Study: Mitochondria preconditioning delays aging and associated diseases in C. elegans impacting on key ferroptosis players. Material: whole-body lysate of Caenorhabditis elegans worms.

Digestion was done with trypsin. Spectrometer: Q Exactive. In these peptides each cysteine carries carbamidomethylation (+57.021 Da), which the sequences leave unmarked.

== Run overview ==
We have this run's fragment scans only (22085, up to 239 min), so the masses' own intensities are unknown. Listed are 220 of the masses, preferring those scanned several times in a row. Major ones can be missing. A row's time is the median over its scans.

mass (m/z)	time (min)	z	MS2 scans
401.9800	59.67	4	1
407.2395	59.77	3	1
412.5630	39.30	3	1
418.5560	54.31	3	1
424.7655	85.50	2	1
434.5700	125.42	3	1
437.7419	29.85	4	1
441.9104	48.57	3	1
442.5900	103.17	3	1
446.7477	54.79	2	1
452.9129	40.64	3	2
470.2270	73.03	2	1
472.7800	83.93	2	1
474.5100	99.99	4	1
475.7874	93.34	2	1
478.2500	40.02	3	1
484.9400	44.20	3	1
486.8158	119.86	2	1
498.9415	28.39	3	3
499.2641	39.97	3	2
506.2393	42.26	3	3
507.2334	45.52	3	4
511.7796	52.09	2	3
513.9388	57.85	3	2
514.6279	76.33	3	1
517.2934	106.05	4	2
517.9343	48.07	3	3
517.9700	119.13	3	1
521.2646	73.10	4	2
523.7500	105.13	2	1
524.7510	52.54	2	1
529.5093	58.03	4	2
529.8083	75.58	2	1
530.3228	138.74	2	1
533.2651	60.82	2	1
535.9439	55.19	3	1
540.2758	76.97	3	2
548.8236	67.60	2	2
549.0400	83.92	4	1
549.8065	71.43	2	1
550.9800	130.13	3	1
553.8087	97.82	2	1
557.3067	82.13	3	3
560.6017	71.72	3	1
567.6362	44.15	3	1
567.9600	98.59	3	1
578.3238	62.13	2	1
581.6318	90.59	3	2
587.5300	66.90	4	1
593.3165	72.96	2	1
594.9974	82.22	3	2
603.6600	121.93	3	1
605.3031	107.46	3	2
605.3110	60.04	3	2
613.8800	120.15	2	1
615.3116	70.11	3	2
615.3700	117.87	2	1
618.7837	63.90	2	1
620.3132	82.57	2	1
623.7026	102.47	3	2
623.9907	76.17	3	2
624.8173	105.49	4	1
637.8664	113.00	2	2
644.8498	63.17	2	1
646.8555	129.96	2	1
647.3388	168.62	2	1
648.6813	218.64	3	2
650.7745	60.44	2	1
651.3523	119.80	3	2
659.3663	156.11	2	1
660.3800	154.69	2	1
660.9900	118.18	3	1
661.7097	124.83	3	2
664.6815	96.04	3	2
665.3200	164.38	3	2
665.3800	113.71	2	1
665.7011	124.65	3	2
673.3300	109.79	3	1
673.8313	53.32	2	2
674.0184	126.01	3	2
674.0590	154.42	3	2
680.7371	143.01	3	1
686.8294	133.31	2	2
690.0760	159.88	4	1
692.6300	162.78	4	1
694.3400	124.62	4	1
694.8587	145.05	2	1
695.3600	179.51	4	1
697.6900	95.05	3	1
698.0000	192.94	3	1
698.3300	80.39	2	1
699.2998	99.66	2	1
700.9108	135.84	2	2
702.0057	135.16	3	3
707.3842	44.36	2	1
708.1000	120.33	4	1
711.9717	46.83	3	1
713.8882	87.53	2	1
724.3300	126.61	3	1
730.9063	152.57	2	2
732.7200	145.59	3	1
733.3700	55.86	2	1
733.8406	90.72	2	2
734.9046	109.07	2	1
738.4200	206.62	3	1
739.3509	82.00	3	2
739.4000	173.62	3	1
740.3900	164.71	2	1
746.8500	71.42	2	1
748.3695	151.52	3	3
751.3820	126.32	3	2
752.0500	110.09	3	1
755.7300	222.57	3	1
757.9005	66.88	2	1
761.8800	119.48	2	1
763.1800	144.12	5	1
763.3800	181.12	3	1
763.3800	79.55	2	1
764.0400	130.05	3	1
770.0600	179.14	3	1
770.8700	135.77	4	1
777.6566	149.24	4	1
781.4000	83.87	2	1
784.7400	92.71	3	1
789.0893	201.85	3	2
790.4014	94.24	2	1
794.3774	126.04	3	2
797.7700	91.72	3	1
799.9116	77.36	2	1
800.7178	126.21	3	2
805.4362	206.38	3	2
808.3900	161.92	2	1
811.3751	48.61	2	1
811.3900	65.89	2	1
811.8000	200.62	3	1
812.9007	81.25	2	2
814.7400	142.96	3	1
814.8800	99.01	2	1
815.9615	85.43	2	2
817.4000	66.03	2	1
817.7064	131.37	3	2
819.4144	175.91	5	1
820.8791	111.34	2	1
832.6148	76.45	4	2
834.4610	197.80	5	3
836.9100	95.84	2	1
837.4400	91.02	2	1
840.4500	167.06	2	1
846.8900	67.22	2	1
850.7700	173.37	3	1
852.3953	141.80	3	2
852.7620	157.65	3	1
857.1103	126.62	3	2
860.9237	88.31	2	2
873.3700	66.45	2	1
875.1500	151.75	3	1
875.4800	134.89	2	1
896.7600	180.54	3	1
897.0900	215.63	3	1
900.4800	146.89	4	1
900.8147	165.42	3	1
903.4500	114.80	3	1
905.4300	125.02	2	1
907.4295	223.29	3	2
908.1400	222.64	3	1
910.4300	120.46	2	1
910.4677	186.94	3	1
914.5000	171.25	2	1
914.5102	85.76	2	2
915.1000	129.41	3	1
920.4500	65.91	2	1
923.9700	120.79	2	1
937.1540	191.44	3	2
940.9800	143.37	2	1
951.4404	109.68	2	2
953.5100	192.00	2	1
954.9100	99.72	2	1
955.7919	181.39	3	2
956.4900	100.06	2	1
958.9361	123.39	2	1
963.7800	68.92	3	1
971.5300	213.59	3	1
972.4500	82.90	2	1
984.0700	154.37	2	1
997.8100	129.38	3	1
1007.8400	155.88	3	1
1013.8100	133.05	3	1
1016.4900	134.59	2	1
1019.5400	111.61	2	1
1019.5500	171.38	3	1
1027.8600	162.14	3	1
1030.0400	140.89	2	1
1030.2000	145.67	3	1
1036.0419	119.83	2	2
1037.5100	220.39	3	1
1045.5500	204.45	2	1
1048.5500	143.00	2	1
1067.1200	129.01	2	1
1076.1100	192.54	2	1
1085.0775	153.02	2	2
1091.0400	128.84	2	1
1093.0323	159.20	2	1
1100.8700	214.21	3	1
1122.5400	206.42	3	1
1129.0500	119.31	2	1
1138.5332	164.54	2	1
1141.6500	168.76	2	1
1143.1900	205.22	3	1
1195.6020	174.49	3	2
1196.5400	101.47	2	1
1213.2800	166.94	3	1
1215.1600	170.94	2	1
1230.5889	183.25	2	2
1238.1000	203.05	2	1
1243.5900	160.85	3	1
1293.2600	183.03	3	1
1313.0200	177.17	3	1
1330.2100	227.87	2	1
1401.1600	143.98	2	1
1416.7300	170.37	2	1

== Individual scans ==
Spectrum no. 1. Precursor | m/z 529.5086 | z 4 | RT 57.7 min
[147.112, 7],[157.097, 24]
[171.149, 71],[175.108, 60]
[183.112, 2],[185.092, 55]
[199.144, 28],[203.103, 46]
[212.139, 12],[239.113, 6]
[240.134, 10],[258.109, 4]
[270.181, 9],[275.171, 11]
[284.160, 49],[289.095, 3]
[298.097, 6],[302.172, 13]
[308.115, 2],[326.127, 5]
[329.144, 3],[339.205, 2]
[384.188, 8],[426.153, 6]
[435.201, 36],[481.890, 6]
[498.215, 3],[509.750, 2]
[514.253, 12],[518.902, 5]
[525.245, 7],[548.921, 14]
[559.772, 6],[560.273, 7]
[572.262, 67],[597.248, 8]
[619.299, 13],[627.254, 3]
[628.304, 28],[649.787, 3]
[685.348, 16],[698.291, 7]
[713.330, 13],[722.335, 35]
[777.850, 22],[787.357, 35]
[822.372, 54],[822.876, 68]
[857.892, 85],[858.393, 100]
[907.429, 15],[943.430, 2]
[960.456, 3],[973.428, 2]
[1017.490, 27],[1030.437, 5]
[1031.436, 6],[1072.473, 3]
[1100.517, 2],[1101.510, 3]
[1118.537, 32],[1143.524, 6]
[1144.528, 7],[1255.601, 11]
First choice: TTVVAAEGMHTGQFIHCGAK
Confidence: 99%
Lower-ranked matches: none close
Explained peaks:
147.112	y(1)
171.149	internal VV-CO
175.108	a(2)
185.092	b(2)-H2O
199.144	internal VV
203.103	b(2)
239.113	internal HT
258.109	internal AEG
270.181	internal VVA
275.171	y(3)
284.160	b(3)-H2O
289.095	internal CGA
298.097	internal HC
302.172	b(3)
326.127	internal GMH
329.144	internal AAEG
426.153	internal HCGA
435.201	y(4)
481.890	y(13)+++
525.245	p-NH3++++
559.772	y(10)++
560.273	y(10)++ M+1
572.262	y(5)
619.299	y(11)-H2O++
628.304	y(11)++
685.348	y(6)
713.330	y(13)-H2O++
722.335	y(13)++
777.850	y(14)-H2O++
822.372	y(15)++
822.876	y(15)++ M+1
857.892	y(16)++
858.393	y(16)++ M+1
907.429	y(17)++
1017.490	y(9)
1100.517	y(10)-H2O
1101.510	y(10)-NH3
1118.537	y(10)
1255.601	y(11)

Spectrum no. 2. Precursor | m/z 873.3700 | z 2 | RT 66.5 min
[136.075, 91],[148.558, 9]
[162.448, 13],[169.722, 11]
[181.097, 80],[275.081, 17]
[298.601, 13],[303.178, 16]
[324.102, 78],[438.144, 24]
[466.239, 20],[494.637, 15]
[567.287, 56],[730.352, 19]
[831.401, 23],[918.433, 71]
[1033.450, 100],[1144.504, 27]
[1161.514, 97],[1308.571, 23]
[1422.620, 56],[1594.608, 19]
First choice: YCNFQDSTYTYQR
Confidence: 99%
Lower-ranked matches: none close
Explained peaks:
136.075	Imm-Y
275.081	internal CN
303.178	y(2)
324.102	b(2)
438.144	b(3)
466.239	y(3)
567.287	y(4)
730.352	y(5)
831.401	y(6)
918.433	y(7)
1033.450	y(8)
1144.504	y(9)-NH3
1161.514	y(9)
1308.571	y(10)
1422.620	y(11)

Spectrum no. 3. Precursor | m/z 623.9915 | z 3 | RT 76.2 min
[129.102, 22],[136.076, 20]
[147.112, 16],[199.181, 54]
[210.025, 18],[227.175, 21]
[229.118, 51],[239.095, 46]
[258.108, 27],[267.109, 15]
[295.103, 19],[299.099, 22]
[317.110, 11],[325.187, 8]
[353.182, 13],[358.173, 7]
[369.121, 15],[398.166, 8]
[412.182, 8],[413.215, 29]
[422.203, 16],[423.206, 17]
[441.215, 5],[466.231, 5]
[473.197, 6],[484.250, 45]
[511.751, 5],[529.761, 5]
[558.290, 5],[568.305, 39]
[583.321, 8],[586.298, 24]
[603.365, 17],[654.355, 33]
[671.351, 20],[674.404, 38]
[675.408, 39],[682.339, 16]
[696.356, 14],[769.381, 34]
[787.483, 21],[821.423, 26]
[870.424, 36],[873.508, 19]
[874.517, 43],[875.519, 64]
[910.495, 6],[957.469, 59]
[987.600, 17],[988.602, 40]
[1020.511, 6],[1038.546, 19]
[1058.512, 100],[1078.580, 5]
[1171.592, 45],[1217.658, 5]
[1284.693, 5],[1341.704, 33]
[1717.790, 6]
First choice: IDNSVGIITSTDAVAHEK
Confidence: 99%
Lower-ranked matches: none close
Explained peaks:
129.102	y(1)-H2O
147.112	y(1)
199.181	internal II-CO
227.175	internal II
229.118	b(2)
267.109	internal HE
299.099	internal DNS-H2O
317.110	internal DNS
358.173	internal NSVG
412.182	b(4)-H2O
413.215	y(3)
484.250	y(4)
529.761	y(10)++
583.321	y(5)
586.298	y(11)++
654.355	y(6)
671.351	y(13)++
682.339	b(7)-NH3
769.381	y(7)
821.423	y(16)++
870.424	y(8)
957.469	y(9)
1058.512	y(10)
1171.592	y(11)
1284.693	y(12)
1341.704	y(13)

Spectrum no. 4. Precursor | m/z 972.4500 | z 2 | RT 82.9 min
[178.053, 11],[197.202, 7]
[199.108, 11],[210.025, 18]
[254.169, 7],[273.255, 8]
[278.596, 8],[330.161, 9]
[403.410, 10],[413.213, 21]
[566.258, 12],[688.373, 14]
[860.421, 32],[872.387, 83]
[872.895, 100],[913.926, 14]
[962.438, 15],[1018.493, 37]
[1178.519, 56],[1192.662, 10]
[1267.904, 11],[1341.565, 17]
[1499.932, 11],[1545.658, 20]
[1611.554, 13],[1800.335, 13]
First choice: ISPTGFYCASGDTQGNIR
Confidence: 90%
Lower-ranked matches: none close
Explained peaks:
199.108	internal PT
413.213	internal QGNI
566.258	internal PTGFY
688.373	y(6)
860.421	y(8)
872.387	y(16)++
872.895	y(16)++ M+1
1018.493	y(10)
1178.519	y(11)
1341.565	y(12)
1545.658	y(14)

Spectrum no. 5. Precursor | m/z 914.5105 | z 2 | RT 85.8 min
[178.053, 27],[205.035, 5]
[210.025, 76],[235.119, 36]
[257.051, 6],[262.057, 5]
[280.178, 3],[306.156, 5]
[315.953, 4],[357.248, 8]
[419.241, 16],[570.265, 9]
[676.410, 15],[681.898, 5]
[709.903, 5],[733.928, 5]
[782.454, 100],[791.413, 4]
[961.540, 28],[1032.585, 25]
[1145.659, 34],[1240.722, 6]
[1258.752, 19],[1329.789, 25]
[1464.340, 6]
First choice: TYPHAIIAGIDRYPLK
Confidence: 99%
Lower-ranked matches: none close
Explained peaks:
235.119	internal PH
306.156	internal PHA
357.248	y(3)
419.241	internal PHAI
570.265	b(5)
676.410	y(5)
733.928	y(13)++
782.454	y(14)++
961.540	y(8)
1032.585	y(9)
1145.659	y(10)
1240.722	y(11)-H2O
1258.752	y(11)
1329.789	y(12)

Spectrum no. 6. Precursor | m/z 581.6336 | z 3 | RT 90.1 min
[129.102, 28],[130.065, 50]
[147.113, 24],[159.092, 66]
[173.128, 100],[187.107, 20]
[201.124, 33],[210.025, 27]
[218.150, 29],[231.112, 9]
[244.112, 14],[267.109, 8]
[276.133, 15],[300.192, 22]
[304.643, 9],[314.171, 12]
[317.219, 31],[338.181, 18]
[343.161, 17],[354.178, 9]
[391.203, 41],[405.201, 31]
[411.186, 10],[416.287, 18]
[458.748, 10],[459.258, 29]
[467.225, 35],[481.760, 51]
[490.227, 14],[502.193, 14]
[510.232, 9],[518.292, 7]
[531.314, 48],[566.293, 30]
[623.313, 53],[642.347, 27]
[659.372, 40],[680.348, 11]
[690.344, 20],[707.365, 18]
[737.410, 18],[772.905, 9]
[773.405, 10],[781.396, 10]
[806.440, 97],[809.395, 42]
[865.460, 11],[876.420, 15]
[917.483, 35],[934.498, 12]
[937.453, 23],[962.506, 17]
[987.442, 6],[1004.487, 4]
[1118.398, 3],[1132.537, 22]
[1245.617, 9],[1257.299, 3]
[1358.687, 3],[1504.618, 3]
First choice: LSHEVGWQFQDVVAK
Confidence: 99%
Lower-ranked matches: none close
Explained peaks:
129.102	y(1)-H2O
147.113	y(1)
159.092	Imm-W
173.128	a(2)
201.124	b(2)
218.150	y(2)
267.109	internal HE
276.133	internal QF
300.192	y(3)-NH3
314.171	internal DVV
317.219	y(3)
338.181	b(3)
343.161	internal QDV
405.201	b(7)++
416.287	y(4)
458.748	y(8)-H2O++
467.225	b(4)
490.227	internal FQDV
531.314	y(5)
566.293	b(5)
623.313	b(6)
642.347	y(6)-NH3
659.372	y(6)
781.396	a(7)
806.440	y(7)
809.395	b(7)
934.498	y(8)
937.453	b(8)
Probable second peptide in the scan: TVSVLLGAQWGDEGKGK (3+, m/z 582.31): y(5) 518.292, y(7) 690.344, y(8) 876.420, y(11) 1132.537, y(12) 1245.617

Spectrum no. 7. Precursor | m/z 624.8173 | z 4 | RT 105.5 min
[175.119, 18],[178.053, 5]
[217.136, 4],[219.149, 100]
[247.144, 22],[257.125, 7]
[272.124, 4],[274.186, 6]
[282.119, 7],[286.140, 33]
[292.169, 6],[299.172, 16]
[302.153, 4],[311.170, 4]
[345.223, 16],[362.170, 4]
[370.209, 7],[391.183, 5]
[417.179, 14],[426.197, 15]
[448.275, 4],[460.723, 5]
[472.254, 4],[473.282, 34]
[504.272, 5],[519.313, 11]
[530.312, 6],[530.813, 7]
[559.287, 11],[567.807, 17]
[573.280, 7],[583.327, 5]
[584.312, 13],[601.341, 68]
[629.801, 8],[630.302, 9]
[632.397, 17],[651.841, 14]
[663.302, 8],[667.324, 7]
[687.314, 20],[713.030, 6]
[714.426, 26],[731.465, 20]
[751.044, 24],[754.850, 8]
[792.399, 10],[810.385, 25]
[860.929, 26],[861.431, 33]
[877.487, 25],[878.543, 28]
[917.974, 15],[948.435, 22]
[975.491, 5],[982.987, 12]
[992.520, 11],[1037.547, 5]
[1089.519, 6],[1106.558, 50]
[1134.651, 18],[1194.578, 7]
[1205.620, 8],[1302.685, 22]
First choice: FVDGLMIHSGHPVNDYIQQAVR
Confidence: 99%
Lower-ranked matches: none close
Explained peaks:
175.119	y(1)
219.149	a(2)
247.144	b(2)
257.125	internal QQ
272.124	internal VDG
274.186	y(2)
282.119	internal HSG
286.140	internal DGL
299.172	internal QAV
302.153	internal GLM
311.170	internal PVN
345.223	y(3)
362.170	b(3)
370.209	internal IQQ
417.179	internal DGLM
426.197	internal PVND
473.282	y(4)
584.312	y(5)-NH3
601.341	y(5)
651.841	y(11)++
714.426	y(6)
792.399	y(14)++
810.385	b(15)++
860.929	y(15)++
861.431	y(15)++ M+1
877.487	y(7)
975.491	y(8)-NH3
982.987	y(17)++
992.520	y(8)
1089.519	y(9)-NH3
1106.558	y(9)
1194.578	b(11)
1205.620	y(10)
1302.685	y(11)

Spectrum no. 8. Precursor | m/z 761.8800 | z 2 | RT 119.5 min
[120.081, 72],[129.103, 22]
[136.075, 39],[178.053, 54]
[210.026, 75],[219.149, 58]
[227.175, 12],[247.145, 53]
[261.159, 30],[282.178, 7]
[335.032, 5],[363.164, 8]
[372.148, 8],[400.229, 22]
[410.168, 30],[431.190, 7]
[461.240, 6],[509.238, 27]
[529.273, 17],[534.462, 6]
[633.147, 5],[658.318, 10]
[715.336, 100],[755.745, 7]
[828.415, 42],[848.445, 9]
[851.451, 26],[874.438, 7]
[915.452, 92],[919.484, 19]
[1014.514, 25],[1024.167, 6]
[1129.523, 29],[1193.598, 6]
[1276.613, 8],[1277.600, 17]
First choice: VFFDVSIGEEPAGR
Confidence: 99%
Lower-ranked matches: none close
Explained peaks:
120.081	Imm-F
219.149	a(2)
247.145	b(2)
400.229	y(4)
410.168	internal FFD
509.238	b(4)
529.273	y(5)
658.318	y(6)
715.336	y(7)
828.415	y(8)
915.452	y(9)
1014.514	y(10)
1276.613	y(12)

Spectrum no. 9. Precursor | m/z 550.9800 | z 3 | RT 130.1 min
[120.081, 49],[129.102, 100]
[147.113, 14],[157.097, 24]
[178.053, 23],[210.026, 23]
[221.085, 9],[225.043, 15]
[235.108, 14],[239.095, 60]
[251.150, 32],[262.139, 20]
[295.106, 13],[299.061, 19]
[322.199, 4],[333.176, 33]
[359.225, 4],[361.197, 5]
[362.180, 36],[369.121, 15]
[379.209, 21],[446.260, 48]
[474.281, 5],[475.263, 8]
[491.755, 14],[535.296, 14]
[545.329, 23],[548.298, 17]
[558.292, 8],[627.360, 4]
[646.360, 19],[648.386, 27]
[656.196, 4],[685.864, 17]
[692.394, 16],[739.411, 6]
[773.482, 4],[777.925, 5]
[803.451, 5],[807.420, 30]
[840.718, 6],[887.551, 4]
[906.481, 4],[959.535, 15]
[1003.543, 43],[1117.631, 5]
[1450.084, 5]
First choice: GVQIHLPVDFVIADK
Confidence: 99%
Lower-ranked matches: none close
Explained peaks:
120.081	Imm-F
129.102	a(2)
147.113	y(1)
157.097	b(2)
251.150	internal IH
262.139	y(2)
333.176	y(3)
379.209	internal QIH
446.260	y(4)
535.296	b(5)
545.329	y(5)
558.292	internal PVDFV
648.386	b(6)
692.394	y(6)
739.411	y(13)-NH3++
807.420	y(7)
906.481	y(8)
959.535	b(9)
1003.543	y(9)

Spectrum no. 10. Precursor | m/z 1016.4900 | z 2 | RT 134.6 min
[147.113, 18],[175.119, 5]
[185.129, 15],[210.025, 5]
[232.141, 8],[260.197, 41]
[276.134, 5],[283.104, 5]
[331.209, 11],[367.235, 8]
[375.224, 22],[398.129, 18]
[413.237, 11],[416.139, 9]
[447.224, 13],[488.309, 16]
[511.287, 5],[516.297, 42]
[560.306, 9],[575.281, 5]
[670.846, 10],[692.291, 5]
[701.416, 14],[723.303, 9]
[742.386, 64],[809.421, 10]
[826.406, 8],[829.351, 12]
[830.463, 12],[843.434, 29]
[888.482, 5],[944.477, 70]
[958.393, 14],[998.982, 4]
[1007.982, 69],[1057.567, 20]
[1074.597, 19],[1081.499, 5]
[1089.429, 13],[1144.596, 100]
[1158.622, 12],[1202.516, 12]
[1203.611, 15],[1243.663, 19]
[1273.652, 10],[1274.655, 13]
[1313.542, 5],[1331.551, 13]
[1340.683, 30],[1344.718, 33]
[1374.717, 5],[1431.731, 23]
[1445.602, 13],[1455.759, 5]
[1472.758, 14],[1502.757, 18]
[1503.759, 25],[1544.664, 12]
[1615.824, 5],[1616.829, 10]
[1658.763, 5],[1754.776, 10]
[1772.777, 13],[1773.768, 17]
First choice: EGNDLYHEMIEGGVIDLK
Confidence: 99%
Lower-ranked matches: none close
Explained peaks:
147.113	y(1)
260.197	y(2)
283.104	b(3)-H2O
375.224	y(3)
398.129	b(4)-H2O
416.139	b(4)
488.309	y(4)
670.846	y(12)++
692.291	b(6)
701.416	y(7)
723.303	b(13)++
829.351	b(7)
830.463	y(8)
958.393	b(8)
1007.982	p-NH3++
1057.567	y(10)-NH3
1074.597	y(10)
1089.429	b(9)
1202.516	b(10)
1203.611	y(11)
1313.542	b(11)-H2O
1331.551	b(11)
1340.683	y(12)
1445.602	b(13)
1503.759	y(13)
1544.664	b(14)
1616.829	y(14)
1754.776	b(16)-H2O
1772.777	b(16)
1773.768	b(16) M+1

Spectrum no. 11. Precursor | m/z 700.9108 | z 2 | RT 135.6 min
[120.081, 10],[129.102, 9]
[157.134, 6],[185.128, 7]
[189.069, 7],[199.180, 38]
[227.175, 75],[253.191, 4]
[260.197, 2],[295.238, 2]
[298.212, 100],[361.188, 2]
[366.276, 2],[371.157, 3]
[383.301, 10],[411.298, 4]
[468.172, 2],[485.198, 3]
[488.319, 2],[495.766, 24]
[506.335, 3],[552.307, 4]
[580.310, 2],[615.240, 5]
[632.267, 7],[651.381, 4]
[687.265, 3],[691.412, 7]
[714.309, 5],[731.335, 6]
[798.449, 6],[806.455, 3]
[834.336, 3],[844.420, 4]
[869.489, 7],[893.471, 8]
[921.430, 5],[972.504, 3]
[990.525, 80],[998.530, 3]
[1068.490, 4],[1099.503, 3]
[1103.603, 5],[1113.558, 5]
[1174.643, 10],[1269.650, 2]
First choice: LLALPSDANFVLK
Confidence: 99%
Lower-ranked matches: none close
Explained peaks:
120.081	Imm-F
129.102	y(1)-H2O
157.134	internal LA-CO
185.128	internal LA
199.180	a(2)
227.175	b(2)
260.197	y(2)
298.212	b(3)
361.188	internal NFV
371.157	internal PSDA
383.301	a(4)
411.298	b(4)
485.198	internal PSDAN
488.319	y(4)-H2O
495.766	y(9)++
506.335	y(4)
552.307	y(10)++
632.267	internal PSDANF
691.412	y(6)
893.471	y(8)
972.504	y(9)-H2O
990.525	y(9)
1103.603	y(10)
1174.643	y(11)

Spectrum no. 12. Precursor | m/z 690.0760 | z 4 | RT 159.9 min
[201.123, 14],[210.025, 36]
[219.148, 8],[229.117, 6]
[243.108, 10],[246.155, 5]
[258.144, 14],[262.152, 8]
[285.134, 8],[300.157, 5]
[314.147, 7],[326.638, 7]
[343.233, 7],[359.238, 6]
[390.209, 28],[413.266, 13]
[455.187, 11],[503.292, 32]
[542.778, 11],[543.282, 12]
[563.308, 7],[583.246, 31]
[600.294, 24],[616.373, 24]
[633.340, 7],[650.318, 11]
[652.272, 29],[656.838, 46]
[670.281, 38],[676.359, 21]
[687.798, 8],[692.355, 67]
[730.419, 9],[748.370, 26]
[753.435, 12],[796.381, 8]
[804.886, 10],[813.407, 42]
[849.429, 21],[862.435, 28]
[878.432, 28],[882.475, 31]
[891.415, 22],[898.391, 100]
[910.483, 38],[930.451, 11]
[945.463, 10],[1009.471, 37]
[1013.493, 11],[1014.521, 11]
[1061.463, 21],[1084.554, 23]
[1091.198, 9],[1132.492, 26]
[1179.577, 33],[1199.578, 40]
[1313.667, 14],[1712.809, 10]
First choice: HSTEQSLDYANQAIDAMEHILQSR
Confidence: 99%
Lower-ranked matches: none close
Explained peaks:
201.123	internal SL
229.117	internal LD
243.108	internal NQ
262.152	y(2)
300.157	internal AID
314.147	internal ANQ
326.638	b(6)-H2O++
390.209	y(3)
455.187	b(4)
503.292	y(4)
542.778	y(9)++
543.282	y(9)++ M+1
583.246	b(5)
600.294	y(10)++
616.373	y(5)
652.272	b(6)-H2O
656.838	y(11)++
670.281	b(6)
687.798	b(12)++
692.355	y(12)++
753.435	y(6)
804.886	y(14)-NH3++
813.407	y(14)++
882.475	y(7)
898.391	b(8)
930.451	y(16)++
1061.463	b(9)
1084.554	y(9)
1132.492	b(10)
1199.578	y(10)

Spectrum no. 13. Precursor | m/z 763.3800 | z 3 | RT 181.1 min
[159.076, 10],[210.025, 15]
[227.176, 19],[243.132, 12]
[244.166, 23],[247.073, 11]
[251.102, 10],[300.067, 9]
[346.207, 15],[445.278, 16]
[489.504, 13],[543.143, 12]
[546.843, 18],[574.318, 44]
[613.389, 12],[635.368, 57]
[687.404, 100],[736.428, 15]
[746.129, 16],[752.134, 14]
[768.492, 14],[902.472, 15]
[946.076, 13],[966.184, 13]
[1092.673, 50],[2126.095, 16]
First choice: DATEILHEDFMDAILEVQAK
Confidence: 60%
Lower-ranked matches: none close
Explained peaks:
159.076	a(2)
346.207	y(3)
445.278	y(4)
574.318	y(5)
687.404	y(6)

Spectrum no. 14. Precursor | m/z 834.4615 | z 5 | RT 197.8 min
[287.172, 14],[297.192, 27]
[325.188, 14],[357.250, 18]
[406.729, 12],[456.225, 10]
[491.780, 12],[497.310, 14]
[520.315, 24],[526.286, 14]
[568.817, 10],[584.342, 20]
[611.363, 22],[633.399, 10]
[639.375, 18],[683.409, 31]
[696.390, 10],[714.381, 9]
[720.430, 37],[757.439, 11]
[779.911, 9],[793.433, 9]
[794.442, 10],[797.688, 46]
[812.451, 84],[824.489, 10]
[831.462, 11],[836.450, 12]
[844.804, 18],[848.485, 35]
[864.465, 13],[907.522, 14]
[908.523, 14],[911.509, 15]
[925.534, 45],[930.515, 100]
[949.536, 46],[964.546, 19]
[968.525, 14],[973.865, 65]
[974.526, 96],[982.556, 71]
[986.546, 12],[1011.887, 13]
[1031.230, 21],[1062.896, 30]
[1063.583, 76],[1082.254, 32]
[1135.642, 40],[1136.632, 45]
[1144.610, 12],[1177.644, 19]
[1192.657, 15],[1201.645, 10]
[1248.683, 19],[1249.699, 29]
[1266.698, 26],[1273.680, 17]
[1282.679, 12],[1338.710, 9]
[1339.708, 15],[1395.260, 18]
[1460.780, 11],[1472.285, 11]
First choice: TGKPLSVELGPGIMGSIFDGIQRPLKDIADITQSIYIPK
Confidence: 99%
Lower-ranked matches: none close
Explained peaks:
287.172	b(3)
325.188	internal LGPG
357.250	y(3)
406.729	b(8)++
456.225	internal PGIMG
491.780	b(10)++
497.310	b(5)
520.315	y(4)
526.286	internal PLSVE
568.817	b(12)++
584.342	b(6)
633.399	y(5)
639.375	internal PLSVEL
683.409	b(7)
720.430	y(6)
794.442	b(8)-H2O
812.451	b(8)
831.462	y(7)-NH3
848.485	y(7)
907.522	b(9)-H2O
908.523	b(9)-NH3
925.534	b(9)
949.536	y(8)
964.546	b(10)-H2O
973.865	y(26)+++
982.556	b(10)
1062.896	y(29)+++
1136.632	b(12)
1177.644	y(10)
1192.657	y(21)++
1248.683	y(11)
1249.699	b(13)
1273.680	b(25)-H2O++
1282.679	b(25)++
1395.260	b(27)-H2O++
1460.780	b(28)++

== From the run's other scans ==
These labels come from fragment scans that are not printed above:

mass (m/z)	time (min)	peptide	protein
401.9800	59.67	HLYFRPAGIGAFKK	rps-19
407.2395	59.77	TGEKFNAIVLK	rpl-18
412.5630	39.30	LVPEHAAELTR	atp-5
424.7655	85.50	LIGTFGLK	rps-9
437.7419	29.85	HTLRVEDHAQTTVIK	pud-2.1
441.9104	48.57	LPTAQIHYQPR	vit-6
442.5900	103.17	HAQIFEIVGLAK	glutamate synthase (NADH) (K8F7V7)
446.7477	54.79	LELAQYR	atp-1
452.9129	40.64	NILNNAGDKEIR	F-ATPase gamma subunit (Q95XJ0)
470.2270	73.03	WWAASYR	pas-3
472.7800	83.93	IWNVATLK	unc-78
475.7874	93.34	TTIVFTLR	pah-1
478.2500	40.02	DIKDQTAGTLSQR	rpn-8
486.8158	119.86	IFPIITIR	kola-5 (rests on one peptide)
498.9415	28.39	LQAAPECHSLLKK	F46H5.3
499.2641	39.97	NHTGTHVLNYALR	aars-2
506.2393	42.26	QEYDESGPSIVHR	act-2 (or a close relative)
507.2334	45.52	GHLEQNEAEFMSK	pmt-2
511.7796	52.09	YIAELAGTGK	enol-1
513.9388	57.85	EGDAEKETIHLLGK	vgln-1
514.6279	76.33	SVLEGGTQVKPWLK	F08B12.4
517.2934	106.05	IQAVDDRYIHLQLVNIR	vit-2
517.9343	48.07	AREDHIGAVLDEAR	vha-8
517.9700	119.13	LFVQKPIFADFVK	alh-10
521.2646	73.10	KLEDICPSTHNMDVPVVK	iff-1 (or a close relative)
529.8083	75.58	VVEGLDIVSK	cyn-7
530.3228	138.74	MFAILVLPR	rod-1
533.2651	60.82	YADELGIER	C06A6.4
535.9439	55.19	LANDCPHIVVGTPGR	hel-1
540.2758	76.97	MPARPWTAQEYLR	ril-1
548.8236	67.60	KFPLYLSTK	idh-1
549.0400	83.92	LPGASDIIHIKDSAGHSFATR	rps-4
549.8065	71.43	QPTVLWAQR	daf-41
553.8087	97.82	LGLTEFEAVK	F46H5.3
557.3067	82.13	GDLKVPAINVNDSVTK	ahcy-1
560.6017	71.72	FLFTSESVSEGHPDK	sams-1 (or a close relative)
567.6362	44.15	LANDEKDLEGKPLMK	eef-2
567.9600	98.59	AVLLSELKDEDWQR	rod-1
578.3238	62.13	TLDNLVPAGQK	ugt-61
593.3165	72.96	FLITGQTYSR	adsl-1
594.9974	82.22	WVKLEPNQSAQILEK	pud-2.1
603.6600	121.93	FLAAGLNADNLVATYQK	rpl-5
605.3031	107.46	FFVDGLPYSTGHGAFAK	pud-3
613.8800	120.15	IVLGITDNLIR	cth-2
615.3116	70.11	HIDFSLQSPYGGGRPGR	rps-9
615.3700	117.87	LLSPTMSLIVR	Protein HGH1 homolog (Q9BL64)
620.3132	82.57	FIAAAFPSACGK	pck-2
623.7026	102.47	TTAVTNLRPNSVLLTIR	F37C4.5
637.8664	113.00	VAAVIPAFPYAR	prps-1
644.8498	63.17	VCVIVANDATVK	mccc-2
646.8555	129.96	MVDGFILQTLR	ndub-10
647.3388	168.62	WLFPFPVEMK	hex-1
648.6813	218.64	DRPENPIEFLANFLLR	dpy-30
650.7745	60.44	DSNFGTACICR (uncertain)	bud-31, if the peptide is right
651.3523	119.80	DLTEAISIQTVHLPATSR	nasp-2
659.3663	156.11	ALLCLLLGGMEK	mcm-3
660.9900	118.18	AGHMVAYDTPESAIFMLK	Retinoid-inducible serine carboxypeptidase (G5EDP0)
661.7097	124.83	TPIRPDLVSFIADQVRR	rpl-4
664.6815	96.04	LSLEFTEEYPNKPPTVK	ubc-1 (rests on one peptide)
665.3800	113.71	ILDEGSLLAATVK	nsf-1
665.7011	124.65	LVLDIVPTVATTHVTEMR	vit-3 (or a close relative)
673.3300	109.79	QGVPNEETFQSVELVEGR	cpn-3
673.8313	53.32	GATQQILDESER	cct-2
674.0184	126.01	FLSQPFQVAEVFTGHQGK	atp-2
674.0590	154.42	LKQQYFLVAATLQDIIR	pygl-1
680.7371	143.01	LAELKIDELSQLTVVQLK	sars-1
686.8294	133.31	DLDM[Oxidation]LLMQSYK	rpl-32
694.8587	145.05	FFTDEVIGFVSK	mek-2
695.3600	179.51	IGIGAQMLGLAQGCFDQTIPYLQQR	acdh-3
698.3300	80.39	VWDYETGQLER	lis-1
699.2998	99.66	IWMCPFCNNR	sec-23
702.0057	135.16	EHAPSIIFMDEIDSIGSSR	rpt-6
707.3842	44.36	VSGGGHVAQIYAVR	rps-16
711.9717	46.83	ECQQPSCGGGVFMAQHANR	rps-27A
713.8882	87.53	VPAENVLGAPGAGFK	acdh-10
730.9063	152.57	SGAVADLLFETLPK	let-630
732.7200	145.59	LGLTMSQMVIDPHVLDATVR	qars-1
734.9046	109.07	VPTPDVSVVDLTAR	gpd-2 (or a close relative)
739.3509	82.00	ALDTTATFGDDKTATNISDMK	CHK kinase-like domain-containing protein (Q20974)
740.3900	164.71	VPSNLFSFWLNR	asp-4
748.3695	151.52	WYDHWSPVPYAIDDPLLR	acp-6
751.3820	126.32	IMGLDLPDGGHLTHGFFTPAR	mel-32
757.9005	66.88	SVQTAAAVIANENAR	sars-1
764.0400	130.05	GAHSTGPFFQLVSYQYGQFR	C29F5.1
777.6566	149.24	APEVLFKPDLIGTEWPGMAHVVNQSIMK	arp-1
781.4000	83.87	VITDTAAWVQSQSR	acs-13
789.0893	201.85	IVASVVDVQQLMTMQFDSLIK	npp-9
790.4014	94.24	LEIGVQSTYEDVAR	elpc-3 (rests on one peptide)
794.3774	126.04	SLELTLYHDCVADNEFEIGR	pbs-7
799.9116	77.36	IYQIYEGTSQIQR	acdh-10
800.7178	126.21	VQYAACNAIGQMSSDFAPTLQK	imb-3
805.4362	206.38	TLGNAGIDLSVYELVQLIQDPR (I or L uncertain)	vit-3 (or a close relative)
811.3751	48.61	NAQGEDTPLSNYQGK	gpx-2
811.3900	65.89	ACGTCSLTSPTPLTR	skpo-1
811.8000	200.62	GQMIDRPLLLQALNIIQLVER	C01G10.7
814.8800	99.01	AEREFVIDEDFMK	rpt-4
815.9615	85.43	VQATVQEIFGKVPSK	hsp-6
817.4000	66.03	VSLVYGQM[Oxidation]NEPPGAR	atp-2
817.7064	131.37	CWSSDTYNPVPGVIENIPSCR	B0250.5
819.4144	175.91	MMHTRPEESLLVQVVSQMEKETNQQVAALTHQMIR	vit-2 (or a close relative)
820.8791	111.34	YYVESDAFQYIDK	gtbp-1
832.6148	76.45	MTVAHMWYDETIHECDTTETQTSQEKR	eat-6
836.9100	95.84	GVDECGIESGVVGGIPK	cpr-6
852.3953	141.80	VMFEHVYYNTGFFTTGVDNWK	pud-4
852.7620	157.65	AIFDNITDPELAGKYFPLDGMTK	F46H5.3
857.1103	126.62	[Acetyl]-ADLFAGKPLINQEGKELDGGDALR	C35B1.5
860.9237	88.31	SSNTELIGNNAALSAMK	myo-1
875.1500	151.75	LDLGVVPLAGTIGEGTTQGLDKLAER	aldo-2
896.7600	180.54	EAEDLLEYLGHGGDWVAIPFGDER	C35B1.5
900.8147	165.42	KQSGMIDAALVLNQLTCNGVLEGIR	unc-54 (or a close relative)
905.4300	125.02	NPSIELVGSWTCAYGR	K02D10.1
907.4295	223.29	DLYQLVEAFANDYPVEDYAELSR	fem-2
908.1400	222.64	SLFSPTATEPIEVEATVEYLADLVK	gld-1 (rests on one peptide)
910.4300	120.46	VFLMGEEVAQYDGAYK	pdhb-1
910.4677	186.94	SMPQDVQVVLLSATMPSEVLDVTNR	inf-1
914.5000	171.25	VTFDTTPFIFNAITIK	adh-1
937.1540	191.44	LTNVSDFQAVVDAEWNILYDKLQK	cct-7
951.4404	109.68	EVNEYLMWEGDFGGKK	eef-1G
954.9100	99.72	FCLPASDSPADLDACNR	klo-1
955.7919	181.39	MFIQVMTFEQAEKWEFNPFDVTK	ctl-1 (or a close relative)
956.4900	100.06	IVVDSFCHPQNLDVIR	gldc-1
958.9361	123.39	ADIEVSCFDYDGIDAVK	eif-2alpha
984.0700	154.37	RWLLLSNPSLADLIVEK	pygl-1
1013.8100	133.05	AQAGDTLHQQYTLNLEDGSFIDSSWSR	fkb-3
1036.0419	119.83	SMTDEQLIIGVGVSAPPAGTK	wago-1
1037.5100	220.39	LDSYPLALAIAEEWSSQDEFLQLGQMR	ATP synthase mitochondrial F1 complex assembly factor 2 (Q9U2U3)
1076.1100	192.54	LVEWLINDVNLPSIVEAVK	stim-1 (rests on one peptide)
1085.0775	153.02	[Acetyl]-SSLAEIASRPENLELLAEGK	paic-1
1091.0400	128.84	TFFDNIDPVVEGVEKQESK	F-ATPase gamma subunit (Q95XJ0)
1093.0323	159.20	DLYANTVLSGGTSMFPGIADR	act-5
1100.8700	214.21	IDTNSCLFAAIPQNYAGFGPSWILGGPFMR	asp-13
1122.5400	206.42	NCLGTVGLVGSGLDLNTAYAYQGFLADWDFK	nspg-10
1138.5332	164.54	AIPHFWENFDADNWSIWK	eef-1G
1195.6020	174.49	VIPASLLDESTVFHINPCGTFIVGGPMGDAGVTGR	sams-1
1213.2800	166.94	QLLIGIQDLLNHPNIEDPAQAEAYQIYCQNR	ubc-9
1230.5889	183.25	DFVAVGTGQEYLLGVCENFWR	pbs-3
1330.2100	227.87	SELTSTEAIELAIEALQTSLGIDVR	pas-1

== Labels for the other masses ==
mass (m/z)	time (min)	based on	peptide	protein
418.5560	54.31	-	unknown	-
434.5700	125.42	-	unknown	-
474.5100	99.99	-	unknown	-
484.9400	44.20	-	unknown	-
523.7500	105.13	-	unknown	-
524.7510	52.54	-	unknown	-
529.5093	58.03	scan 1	TTVVAAEGMHTGQFIHCGAK	rpl-8
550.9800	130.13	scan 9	GVQIHLPVDFVIADK	pgk-1
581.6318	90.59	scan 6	LSHEVGWQFQDVVAK	rpl-13A
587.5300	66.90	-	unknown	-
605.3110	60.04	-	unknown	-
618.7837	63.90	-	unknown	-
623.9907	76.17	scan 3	IDNSVGIITSTDAVAHEK	vha-19
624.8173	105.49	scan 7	FVDGLMIHSGHPVNDYIQQAVR	rps-3
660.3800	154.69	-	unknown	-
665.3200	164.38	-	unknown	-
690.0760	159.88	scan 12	HSTEQSLDYANQAIDAMEHILQSR	AC3.5
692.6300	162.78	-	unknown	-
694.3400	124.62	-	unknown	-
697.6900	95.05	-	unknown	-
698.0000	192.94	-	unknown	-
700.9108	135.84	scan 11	LLALPSDANFVLK	tfg-1
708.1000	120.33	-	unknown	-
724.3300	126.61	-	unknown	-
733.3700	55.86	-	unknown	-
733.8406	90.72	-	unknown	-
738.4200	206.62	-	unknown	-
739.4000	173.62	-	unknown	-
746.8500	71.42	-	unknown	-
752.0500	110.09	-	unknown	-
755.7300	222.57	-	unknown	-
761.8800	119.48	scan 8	VFFDVSIGEEPAGR	cyn-1
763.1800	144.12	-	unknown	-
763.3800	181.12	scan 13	DATEILHEDFMDAILEVQAK (uncertain)	rpt-5, if the peptide is right
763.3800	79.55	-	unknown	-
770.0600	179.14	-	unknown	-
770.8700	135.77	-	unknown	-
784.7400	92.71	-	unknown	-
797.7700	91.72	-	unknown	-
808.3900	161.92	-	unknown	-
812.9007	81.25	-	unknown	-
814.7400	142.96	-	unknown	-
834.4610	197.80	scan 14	TGKPLSVELGPGIMGSIFDGIQRPLKDIADITQSIYIPK	vha-13
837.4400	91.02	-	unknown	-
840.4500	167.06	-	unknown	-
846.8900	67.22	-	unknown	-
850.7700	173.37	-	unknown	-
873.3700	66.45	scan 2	YCNFQDSTYTYQR	kola-4
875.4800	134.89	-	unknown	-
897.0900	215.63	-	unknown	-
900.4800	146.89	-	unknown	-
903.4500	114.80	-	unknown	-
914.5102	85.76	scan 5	TYPHAIIAGIDRYPLK	rpl-27
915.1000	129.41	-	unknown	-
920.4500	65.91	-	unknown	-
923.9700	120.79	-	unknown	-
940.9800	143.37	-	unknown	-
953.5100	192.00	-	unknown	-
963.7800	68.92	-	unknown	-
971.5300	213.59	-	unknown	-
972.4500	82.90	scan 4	ISPTGFYCASGDTQGNIR	aipl-1
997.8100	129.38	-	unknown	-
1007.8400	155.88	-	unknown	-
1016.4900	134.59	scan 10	EGNDLYHEMIEGGVIDLK	atp-2
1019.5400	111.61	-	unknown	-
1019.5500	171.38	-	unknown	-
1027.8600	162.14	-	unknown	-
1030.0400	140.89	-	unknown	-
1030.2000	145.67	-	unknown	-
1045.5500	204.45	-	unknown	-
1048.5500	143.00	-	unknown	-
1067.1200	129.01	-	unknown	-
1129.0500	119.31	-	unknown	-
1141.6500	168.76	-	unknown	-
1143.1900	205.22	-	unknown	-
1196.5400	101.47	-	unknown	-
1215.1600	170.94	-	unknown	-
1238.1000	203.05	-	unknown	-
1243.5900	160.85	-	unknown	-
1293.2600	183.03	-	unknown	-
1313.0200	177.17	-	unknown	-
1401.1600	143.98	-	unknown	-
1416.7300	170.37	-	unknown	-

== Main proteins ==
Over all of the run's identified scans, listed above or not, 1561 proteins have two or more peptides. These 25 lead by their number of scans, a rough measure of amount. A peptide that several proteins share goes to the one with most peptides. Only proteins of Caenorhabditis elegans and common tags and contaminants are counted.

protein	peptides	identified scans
Vitellogenin-3 (vit-3, Q9N4J2)	96	210
Vitellogenin-6 (vit-6, P18948)	81	169
Vitellogenin-2 (vit-2, P05690)	81	141
Elongation factor 2 (eef-2, P29691)	47	124
ATP synthase subunit beta, mitochondrial (atp-2, P46561)	27	84
Heat shock protein 90 (hsp-90, Q18688)	37	79
Glutamate dehydrogenase (gdh-1, Q23621)	32	79
Myosin-4 (unc-54, P02566)	60	78
Tubulin beta-2 chain (tbb-2, P52275)	31	73
Alpha-1,4 glucan phosphorylase (pygl-1, Q9N5U1)	43	69
V-type proton ATPase catalytic subunit A (vha-13, Q9XW92)	37	68
Heat shock protein hsp-1 (hsp-1, P09446)	28	68
Elongation factor 1-alpha (eef-1A.1, P53013)	19	67
Phosphoenolpyruvate carboxykinase [GTP] (pck-2, O02286)	38	66
ATP synthase subunit alpha, mitochondrial (atp-1, Q9XXK1)	30	64
Adenosylhomocysteinase (ahcy-1, P27604)	22	63
Tubulin alpha-2 chain (tba-2, P34690)	32	62
Probable clathrin heavy chain 1 (chc-1, P34574)	47	58
Staphylococcal nuclease domain-containing protein 1 (tsn-1, Q19328)	39	58
Fatty acid synthase (fasn-1, P91871)	50	57
V-type proton ATPase subunit B 1 (vha-12, Q19626)	28	53
Probable arginine kinase F46H5.3 (F46H5.3, Q10454)	19	53
Enolase (enol-1, Q27527)	24	50
Actin-2 (act-2, P10984)	19	50
transketolase (tkt-1, O17759)	29	49